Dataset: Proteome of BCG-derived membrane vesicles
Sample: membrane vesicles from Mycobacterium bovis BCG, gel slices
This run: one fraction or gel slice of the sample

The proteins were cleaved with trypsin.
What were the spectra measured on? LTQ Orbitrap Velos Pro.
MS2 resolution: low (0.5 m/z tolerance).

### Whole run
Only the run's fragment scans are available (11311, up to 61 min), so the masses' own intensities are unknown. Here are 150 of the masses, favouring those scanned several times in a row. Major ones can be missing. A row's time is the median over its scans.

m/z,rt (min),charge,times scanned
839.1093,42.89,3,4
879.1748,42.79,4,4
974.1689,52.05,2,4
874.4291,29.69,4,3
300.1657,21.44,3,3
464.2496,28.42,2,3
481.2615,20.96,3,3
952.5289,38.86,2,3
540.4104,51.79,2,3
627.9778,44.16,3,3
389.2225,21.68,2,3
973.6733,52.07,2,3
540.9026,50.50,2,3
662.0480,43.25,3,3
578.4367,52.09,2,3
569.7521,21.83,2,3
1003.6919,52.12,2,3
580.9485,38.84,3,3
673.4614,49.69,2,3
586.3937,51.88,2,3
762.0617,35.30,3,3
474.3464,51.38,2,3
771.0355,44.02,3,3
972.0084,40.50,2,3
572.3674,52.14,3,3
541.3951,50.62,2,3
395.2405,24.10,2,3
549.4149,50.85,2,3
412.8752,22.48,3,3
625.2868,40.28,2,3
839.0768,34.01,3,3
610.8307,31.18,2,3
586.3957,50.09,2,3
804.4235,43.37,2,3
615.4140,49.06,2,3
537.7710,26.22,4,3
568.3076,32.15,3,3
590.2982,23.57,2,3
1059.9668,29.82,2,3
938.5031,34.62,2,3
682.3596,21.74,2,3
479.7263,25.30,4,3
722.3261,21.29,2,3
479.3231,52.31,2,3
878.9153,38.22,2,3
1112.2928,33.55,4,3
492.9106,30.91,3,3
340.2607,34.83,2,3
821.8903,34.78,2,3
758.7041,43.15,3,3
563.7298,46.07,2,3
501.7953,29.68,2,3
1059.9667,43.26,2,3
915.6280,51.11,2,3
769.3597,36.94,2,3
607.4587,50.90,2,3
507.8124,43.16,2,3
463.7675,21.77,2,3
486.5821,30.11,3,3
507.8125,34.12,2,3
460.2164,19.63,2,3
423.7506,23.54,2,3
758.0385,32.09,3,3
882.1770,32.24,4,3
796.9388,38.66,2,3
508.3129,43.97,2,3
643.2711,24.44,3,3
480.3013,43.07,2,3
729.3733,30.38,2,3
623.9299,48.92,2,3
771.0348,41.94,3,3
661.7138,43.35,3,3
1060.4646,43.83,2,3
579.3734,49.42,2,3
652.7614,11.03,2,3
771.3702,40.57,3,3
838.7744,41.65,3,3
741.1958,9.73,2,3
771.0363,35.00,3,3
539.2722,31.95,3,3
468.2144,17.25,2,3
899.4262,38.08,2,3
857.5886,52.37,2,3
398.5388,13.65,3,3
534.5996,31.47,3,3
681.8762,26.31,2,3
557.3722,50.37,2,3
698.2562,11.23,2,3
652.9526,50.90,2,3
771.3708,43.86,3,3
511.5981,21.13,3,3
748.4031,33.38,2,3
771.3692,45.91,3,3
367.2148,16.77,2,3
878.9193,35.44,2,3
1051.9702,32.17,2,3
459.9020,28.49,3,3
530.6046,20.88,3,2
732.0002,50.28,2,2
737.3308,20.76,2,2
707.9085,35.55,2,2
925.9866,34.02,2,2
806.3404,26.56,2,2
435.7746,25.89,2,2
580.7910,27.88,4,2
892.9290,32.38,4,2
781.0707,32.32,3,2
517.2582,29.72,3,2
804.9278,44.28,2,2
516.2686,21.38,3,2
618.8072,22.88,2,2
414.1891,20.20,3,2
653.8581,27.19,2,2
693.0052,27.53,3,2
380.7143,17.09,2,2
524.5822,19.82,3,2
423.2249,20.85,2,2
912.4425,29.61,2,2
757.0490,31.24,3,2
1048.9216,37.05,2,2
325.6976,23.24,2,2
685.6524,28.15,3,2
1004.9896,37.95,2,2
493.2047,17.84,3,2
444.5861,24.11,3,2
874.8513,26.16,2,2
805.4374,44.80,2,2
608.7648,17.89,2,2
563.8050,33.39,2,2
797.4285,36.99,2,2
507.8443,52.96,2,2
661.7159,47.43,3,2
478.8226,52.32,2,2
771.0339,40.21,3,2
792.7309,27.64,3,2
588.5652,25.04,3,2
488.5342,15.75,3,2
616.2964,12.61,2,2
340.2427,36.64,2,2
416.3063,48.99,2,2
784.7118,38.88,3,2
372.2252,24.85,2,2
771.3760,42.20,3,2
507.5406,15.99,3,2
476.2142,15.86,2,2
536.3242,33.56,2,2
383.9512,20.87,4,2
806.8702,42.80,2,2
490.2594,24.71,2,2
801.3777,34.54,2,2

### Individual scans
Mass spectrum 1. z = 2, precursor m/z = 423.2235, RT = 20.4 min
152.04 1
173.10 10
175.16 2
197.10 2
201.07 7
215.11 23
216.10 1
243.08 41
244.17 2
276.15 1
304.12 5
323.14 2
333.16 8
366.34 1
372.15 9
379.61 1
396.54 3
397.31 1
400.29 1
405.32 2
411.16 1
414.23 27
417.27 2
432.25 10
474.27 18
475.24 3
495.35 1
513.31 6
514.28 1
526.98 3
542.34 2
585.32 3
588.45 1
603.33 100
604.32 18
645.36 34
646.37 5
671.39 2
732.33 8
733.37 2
Shortlist:
1. LEEGIER [almost certain]
Peak annotations:
175.16: y1
215.11: a2
243.08: b2
304.12: y2
372.15: b3
414.23: prec-18(2+)
417.27: y3
474.27: y4
475.24: y4+i
542.34: b5
585.32: y5-18
603.33: y5
604.32: y5+i
732.33: y6
733.37: y6+i

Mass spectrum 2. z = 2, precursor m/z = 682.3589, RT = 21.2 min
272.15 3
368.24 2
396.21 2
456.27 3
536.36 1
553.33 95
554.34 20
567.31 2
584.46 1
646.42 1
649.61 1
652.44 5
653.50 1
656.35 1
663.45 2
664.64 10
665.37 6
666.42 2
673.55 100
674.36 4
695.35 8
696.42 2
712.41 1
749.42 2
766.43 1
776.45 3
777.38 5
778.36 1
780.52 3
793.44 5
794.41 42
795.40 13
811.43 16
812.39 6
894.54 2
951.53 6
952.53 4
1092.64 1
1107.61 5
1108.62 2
Shortlist:
1. QQGVGNQVPPSPR [almost certain]
Peak annotations:
272.15: y2
396.21: b4-17
456.27: y4
553.33: y5
567.31: b6-17
652.44: y6
653.50: y6+i
673.55: prec-18(2+)
695.35: b7-17
696.42: b7-17+i
712.41: b7
780.52: y7
793.44: b8-18
794.41: b8-17
795.40: b8-17+i
811.43: b8
812.39: b8+i
951.53: y9
952.53: y9+i
1107.61: y11
1108.62: y11+i

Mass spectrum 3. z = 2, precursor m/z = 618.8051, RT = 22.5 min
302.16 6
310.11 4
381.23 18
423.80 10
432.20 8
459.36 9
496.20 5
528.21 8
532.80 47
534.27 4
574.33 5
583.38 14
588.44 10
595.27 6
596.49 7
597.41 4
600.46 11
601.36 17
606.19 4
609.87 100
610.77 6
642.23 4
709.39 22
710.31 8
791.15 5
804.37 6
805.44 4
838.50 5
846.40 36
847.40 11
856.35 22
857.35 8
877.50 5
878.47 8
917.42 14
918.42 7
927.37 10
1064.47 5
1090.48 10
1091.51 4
Shortlist:
1. ATFAHNVDAYK [almost certain]
Peak annotations:
302.16: b3-18
310.11: y2
381.23: y3
423.80: y7(2+)
459.36: y8(2+)
496.20: y4
528.21: b5
532.80: y9(2+)
574.33: y10-18(2+)
583.38: y10(2+)
595.27: y5
609.87: prec-18(2+)
642.23: b6
709.39: y6
710.31: y6+i
838.50: b8-18
846.40: y7
847.40: y7+i
856.35: b8
857.35: b8+i
917.42: y8
918.42: y8+i
927.37: b9
1064.47: y9
1090.48: b10
1091.51: b10+i

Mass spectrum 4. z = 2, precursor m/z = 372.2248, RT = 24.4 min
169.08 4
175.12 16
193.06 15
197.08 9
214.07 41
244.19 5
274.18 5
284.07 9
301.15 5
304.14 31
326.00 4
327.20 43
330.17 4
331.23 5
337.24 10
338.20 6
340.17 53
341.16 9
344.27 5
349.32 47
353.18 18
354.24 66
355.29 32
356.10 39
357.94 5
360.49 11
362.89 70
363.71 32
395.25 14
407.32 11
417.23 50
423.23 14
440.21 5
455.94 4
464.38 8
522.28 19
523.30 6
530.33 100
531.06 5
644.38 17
Shortlist:
1. VGGLLER [almost certain]
Peak annotations:
175.12: y1
197.08: b3-17
214.07: b3
304.14: y2
327.20: b4
362.89: prec-18(2+)
417.23: y3
440.21: b5
530.33: y4
644.38: y6

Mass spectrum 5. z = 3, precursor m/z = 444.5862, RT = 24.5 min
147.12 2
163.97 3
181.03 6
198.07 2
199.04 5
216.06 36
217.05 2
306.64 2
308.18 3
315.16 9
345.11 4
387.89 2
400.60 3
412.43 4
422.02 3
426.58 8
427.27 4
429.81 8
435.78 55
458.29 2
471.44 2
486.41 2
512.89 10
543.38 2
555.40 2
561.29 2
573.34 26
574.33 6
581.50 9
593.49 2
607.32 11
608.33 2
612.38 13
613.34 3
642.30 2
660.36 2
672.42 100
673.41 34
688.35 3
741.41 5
Shortlist:
1. (cam)-IHVEALGGHLTK [less likely]
Peak annotations:
147.12: y1
306.64: y6(2+)
308.18: b2
486.41: b9(2+)
512.89: y10(2+)
555.40: y5
581.50: y11(2+)
593.49: b11(2+)
607.32: b5
608.33: b5+i
612.38: y6
613.34: y6+i

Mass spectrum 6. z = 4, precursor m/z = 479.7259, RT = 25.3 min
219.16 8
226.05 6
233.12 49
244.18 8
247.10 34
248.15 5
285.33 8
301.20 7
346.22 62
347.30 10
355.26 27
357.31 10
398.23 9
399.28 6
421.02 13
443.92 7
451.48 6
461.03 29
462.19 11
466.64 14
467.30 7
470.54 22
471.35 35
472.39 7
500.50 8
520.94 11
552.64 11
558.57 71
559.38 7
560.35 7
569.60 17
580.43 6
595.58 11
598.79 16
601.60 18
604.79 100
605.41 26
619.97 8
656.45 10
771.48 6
Shortlist:
1. NEC(pam)FLSHKDDSPDLPK [about even]
Peak annotations:
285.33: y5(2+)
357.31: y3
421.02: b10(3+)
443.92: y8(2+)
500.50: y13(3+)
520.94: b13(3+)
558.57: y14(3+) or b14(3+)
569.60: y5
601.60: y15(3+)
619.97: y11(2+)
656.45: y6
771.48: y7

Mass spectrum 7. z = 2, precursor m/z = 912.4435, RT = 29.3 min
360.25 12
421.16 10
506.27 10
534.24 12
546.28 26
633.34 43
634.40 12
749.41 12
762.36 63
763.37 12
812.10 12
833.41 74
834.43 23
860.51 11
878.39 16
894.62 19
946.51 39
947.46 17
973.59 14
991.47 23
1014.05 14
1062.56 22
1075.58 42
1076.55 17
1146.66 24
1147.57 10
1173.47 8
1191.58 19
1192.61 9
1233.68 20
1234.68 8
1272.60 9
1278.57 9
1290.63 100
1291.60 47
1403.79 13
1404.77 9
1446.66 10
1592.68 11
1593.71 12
Shortlist:
1. YAN(deam)AIGSAELAESSVQGR [highly likely]
Peak annotations:
360.25: y3
421.16: b4
506.27: a5
534.24: b5
546.28: y5
633.34: y6
634.40: y6+i
749.41: b8
762.36: y7
763.37: y7+i
833.41: y8
834.43: y8+i
878.39: b9
946.51: y9
947.46: y9+i
991.47: b10
1062.56: b11
1075.58: y10
1076.55: y10+i
1146.66: y11
1147.57: y11+i
1173.47: b12-18
1191.58: b12
1192.61: b12+i
1233.68: y12
1234.68: y12+i
1272.60: y13-18
1278.57: b13
1290.63: y13
1291.60: y13+i
1403.79: y14
1404.77: y14+i
1446.66: b15-18
1592.68: b16
1593.71: b16+i

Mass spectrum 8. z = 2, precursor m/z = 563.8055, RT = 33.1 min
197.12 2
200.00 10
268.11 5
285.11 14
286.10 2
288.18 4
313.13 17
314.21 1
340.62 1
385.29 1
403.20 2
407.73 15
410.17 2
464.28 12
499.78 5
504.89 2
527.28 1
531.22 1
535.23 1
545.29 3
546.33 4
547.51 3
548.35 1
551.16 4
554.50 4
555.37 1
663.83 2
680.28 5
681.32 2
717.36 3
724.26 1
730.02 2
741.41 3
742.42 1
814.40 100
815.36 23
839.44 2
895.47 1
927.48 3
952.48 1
Shortlist:
1. GAALPWQDLR [almost certain]
Peak annotations:
200.00: b3
285.11: a4
288.18: y2
313.13: b4
403.20: y3
407.73: y6(2+)
464.28: y7(2+)
499.78: y8(2+)
531.22: y4
717.36: y5
814.40: y6
815.36: y6+i
839.44: b8
927.48: y7
952.48: b9

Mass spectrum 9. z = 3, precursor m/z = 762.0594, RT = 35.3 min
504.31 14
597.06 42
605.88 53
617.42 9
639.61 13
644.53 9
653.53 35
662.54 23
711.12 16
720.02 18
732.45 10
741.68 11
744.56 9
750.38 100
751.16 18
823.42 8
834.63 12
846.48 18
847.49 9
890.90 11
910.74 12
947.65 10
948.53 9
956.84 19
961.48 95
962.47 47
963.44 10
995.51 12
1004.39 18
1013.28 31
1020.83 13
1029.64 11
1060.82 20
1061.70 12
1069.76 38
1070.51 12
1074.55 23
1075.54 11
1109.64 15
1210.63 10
Shortlist:
1. IITHPNFN(deam)GNTLDNDIMLIK [highly likely]
2. IITHPNFNGN(deam)TLDNDIMLIK [less likely]
Peak annotations (first sequence):
504.31: y4
597.06: b11-18(2+)
605.88: b11(2+)
617.42: y5
662.54: b12(2+)
720.02: b13(2+)
732.45: y6
823.42: b7
834.63: b15(2+)
846.48: y7
847.49: y7+i
890.90: b16(2+)
910.74: y16(2+)
947.65: b17-18(2+)
961.48: y8
962.47: y8+i
995.51: b9
1013.28: b18(2+)
1029.64: y18(2+)
1069.76: b19(2+)
1074.55: y9
1075.54: y9+i
1109.64: b10
1210.63: b11

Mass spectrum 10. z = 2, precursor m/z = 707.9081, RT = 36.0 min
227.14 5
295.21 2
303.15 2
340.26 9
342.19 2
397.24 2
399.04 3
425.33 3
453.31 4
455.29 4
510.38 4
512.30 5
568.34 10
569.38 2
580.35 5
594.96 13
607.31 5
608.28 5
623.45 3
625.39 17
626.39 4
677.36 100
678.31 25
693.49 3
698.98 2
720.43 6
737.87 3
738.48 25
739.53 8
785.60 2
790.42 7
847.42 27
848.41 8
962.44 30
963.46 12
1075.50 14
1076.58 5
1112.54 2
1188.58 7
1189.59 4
Shortlist:
1. ILLLDGLPNYQR [almost certain]
Peak annotations:
227.14: b2
303.15: y2
340.26: b3
425.33: a4
453.31: b4
568.34: b5
569.38: b5+i
580.35: y4
594.96: y10(2+)
607.31: b6-18
625.39: b6
626.39: b6+i
677.36: y5
678.31: y5+i
698.98: prec-18(2+)
720.43: b7-18
738.48: b7
739.53: b7+i
790.42: y6
847.42: y7
848.41: y7+i
962.44: y8
963.46: y8+i
1075.50: y9
1076.58: y9+i
1112.54: b10
1188.58: y10
1189.59: y10+i

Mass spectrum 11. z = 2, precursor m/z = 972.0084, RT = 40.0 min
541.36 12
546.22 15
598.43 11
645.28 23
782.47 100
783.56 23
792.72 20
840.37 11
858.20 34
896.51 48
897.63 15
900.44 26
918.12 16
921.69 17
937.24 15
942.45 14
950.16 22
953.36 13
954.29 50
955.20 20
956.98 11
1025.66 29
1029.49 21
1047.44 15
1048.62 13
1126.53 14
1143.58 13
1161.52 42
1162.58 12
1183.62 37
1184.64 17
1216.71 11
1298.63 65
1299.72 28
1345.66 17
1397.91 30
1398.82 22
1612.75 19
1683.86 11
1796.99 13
Shortlist:
1. DLLGFVDGTENPSGPIAIK [almost certain]
Peak annotations:
541.36: y5
546.22: b5
598.43: y6
645.28: b6
782.47: y8
783.56: y8+i
858.20: y17(2+)
896.51: y9
897.63: y9+i
900.44: b9-18
1025.66: y10
1029.49: b10-18
1047.44: b10
1126.53: y11
1143.58: b11-18
1161.52: b11
1162.58: b11+i
1183.62: y12
1184.64: y12+i
1298.63: y13
1299.72: y13+i
1345.66: b13
1397.91: y14
1398.82: y14+i
1612.75: b16
1683.86: b17
1796.99: b18

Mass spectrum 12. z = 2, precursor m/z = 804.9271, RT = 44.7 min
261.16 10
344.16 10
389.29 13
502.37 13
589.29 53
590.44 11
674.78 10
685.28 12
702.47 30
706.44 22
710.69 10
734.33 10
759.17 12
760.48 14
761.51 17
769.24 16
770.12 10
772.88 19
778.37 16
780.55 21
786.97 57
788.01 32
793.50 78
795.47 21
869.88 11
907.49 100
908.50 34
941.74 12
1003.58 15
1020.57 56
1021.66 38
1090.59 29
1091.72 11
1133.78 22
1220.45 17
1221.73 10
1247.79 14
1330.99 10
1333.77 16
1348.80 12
Shortlist:
1. M(ox)LTNLINSGFILEK [highly likely]
Peak annotations:
261.16: b2
344.16: b3-18
389.29: y3
502.37: y4
589.29: b5
590.44: b5+i
685.28: b6-17
702.47: b6
706.44: y6
793.50: y7
907.49: y8
908.50: y8+i
1003.58: y9-17
1020.57: y9
1021.66: y9+i
1090.59: b10-17
1091.72: b10-17+i
1133.78: y10
1247.79: y11
1333.77: b12
1348.80: y12

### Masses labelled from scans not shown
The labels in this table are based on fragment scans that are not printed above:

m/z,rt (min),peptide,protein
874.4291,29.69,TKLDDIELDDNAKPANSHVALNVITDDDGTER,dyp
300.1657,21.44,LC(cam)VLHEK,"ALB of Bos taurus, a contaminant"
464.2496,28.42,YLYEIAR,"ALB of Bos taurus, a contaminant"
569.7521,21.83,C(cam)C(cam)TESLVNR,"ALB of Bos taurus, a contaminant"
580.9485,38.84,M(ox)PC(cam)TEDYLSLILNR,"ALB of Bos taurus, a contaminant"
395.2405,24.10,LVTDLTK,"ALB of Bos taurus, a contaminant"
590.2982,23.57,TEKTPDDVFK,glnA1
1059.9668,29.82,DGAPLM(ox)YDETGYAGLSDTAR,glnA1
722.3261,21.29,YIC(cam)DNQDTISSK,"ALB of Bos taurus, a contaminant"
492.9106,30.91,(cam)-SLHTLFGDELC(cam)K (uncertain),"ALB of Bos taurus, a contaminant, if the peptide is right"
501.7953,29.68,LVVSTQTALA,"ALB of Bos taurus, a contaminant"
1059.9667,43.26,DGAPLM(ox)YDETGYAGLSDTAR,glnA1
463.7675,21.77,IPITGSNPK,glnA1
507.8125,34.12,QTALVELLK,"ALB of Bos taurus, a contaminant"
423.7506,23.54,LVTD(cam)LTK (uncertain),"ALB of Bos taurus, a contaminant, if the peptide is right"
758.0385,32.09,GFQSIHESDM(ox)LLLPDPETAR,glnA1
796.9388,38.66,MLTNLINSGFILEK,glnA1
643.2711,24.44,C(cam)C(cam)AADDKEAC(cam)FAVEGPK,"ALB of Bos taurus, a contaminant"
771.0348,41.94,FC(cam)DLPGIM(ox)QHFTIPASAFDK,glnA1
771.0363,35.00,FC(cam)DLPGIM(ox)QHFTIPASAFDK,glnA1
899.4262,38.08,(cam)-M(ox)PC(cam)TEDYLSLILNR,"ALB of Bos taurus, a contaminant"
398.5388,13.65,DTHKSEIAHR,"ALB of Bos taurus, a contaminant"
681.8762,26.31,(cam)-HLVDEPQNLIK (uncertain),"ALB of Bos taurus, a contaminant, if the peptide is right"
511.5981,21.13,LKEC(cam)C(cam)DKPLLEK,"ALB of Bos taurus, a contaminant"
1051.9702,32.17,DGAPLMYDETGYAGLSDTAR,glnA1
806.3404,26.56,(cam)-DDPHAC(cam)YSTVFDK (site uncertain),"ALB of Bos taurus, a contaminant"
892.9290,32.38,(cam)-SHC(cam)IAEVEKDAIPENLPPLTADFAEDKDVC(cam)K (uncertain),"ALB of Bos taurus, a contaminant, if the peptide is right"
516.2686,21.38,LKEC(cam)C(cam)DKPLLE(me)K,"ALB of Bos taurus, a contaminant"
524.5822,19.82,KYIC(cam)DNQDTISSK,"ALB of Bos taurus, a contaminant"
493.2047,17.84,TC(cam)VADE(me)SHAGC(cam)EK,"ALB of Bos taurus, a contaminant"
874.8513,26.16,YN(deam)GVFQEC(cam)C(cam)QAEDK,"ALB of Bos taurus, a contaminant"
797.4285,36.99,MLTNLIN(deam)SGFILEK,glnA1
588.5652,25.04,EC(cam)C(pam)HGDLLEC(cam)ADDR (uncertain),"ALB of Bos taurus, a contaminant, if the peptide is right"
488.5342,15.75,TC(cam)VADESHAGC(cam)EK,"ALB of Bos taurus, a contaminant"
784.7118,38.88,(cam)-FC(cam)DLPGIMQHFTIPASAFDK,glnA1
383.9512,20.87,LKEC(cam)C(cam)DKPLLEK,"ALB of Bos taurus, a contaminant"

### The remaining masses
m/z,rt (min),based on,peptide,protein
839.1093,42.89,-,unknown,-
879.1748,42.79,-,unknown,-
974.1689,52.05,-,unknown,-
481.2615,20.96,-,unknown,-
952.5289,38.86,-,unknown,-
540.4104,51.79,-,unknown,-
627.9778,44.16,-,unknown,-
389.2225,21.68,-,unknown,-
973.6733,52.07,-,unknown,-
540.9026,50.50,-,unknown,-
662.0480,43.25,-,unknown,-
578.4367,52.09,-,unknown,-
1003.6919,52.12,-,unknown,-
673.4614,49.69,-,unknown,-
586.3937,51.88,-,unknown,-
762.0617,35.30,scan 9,IITHPNFN(deam)GNTLDNDIMLIK (site uncertain),"Trypsin (P00761) of Sus scrofa, a contaminant"
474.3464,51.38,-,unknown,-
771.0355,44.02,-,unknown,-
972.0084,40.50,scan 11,DLLGFVDGTENPSGPIAIK,dyp
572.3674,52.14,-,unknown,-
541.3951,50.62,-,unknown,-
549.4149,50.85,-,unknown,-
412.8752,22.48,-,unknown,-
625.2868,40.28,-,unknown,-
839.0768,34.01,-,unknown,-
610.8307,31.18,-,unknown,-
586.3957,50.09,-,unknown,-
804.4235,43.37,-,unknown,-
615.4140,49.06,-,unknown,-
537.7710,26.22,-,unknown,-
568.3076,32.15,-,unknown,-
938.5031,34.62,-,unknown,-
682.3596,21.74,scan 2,QQGVGNQVPPSPR,cut6
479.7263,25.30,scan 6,NEC(pam)FLSHKDDSPDLPK (uncertain),"ALB of Bos taurus, a contaminant, if the peptide is right"
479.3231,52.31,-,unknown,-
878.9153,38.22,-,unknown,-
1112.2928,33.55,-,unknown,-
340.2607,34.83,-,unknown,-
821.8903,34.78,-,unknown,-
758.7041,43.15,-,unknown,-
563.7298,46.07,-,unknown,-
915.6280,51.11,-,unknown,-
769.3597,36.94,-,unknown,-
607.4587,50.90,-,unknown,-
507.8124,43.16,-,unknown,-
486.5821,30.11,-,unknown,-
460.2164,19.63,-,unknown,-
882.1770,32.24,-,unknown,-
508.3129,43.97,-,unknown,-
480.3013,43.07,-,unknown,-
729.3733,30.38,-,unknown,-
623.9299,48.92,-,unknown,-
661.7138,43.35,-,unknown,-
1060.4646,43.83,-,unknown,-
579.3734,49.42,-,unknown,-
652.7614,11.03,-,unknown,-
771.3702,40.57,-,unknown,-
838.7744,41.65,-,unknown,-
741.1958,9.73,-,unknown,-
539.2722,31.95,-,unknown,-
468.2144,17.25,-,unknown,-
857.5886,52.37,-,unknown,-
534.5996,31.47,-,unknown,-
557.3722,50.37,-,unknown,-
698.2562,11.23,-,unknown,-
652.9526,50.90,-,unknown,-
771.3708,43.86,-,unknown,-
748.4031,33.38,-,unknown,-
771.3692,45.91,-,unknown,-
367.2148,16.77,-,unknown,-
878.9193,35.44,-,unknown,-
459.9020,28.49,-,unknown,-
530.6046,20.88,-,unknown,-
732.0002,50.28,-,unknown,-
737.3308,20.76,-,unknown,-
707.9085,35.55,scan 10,ILLLDGLPNYQR,bfr
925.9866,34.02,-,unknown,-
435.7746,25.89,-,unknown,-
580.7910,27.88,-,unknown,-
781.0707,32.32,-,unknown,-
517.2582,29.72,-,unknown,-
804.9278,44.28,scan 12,M(ox)LTNLINSGFILEK,glnA1
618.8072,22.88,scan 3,ATFAHNVDAYK,Rv2953
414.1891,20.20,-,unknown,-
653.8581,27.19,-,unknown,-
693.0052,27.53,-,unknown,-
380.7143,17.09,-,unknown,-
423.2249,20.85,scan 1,LEEGIER,eno
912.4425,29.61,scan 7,YAN(deam)AIGSAELAESSVQGR,pspA
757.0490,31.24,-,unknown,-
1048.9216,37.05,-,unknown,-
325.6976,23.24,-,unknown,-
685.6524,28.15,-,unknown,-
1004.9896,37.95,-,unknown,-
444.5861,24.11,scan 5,(cam)-IHVEALGGHLTK (only a guess),"ahcY, if the peptide is right"
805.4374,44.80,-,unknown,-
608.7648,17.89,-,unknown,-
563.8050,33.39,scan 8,GAALPWQDLR,Metallophosphoesterase (A0A045H961)
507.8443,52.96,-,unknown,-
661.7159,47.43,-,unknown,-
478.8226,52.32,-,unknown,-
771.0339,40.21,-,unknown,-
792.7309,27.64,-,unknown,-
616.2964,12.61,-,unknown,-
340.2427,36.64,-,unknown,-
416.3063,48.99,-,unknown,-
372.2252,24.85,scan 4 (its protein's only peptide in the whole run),VGGLLER,Uncharacterized protein (A0A655CVT7) (rests on one peptide)
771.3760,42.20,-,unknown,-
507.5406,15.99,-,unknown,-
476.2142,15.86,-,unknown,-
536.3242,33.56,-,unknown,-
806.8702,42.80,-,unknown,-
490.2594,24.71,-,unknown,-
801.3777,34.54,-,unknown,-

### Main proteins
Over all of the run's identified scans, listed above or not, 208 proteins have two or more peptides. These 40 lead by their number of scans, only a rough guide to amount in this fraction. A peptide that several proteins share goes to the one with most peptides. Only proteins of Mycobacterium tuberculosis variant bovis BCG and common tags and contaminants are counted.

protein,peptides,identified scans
"Albumin (ALB, P02769, Bos taurus), a common contaminant",176,649
"Glutamine synthetase (glnA1, P9WN39)",81,331
"Dye-decolorizing peroxidase (dyp, I6Y4U9)",26,79
"Isocitrate lyase 2 (icl2, Q8VJU4)",40,69
"Probable M18 family aminopeptidase 2 (apeB, P9WHT1)",31,67
"L-glutamate gamma-semialdehyde dehydrogenase (rocA, O50443)",32,63
"Glutamine synthetase (glnA4, A0A045IFV7)",25,62
"PspA protein (pspA, P9WHP5)",19,58
"Trypsin (P00761, Sus scrofa), a common contaminant",14,53
"Keratin, type I cytoskeletal 10 (KRT10, P13645, Homo sapiens), a common contaminant",34,52
"Keratin, type II cytoskeletal 1 (KRT1, P04264, Homo sapiens), a common contaminant",33,48
"Enolase (eno, P9WNL1)",19,45
"3-ketoacyl-CoA thiolase (fadI, A0A045GLW2)",25,44
"Probable cytosol aminopeptidase (pepA, P9WHT3)",26,42
"Adenosylhomocysteinase (ahcY, P9WGV3)",25,41
"Biotin-dependent acyl-coenzyme A carboxylase alpha3 subunit (accA3, P96890)",30,40
"DNA-directed RNA polymerase subunit beta' (rpoC, P9WGY7)",30,38
"Putative amidase AmiC (amiC, P9WQ95)",22,37
"8-oxo-(d)GTP phosphatase (mutT1, P9WIY3)",21,33
"Keratin, type II cytoskeletal 2 epidermal (KRT2, P35908, Homo sapiens), a common contaminant",24,29
"Possible arylsulfatase AtsD (Aryl-sulfate sulphohydrolase) (Arylsulphatase) (atsD, I6XVW9)",21,29
"Type 1 encapsulin shell protein (enc, I6WZG6)",20,28
"Pyruvate carboxylase (cfiB, A0A045HFE3)",23,27
"Possible protease IV SppA (Endopeptidase IV) (Signal peptide peptidase) (sppA, P95072)",17,27
"Oxidoreductase (fadB5, A0A655J730)",19,26
"Catalase-peroxidase (katG, P9WIE5)",19,25
"Haloalkane dehalogenase 1 (dhmA1, P9WMS3)",18,25
"Serine protease Hip1 (hip1, P9WHR3)",18,24
"Probable lipoprotein aminopeptidase LpqL (lpqL, P96264)",18,24
"Phosphate-binding protein PstS 2 (pstS2, P9WGT9)",11,24
"Keratin, type II cytoskeletal 6A (KRT6A, P02538, Homo sapiens), a common contaminant",22,23
"ATP synthase subunit beta (atpD, P9WPU5)",20,23
"Ribonuclease E (rne, P71905)",18,23
"Carboxylesterase/lipase Culp6 (cut6, O53581)",9,22
"Keratin, type I cytoskeletal 16 (KRT16, P08779, Homo sapiens), a common contaminant",20,21
"N-acetyltransferase Eis (eis, P9WFK7)",16,21
"Proteasome subunit alpha (prcA, P9WHU1)",15,21
"Bifunctional NAD(P)H-hydrate repair enzyme Nnr (nnr, P9WF11)",14,21
"Iron-dependent extradiol dioxygenase (hsaC, P9WNW7)",18,20
"DNA-directed RNA polymerase subunit beta (rpoB, P9WGY9)",17,20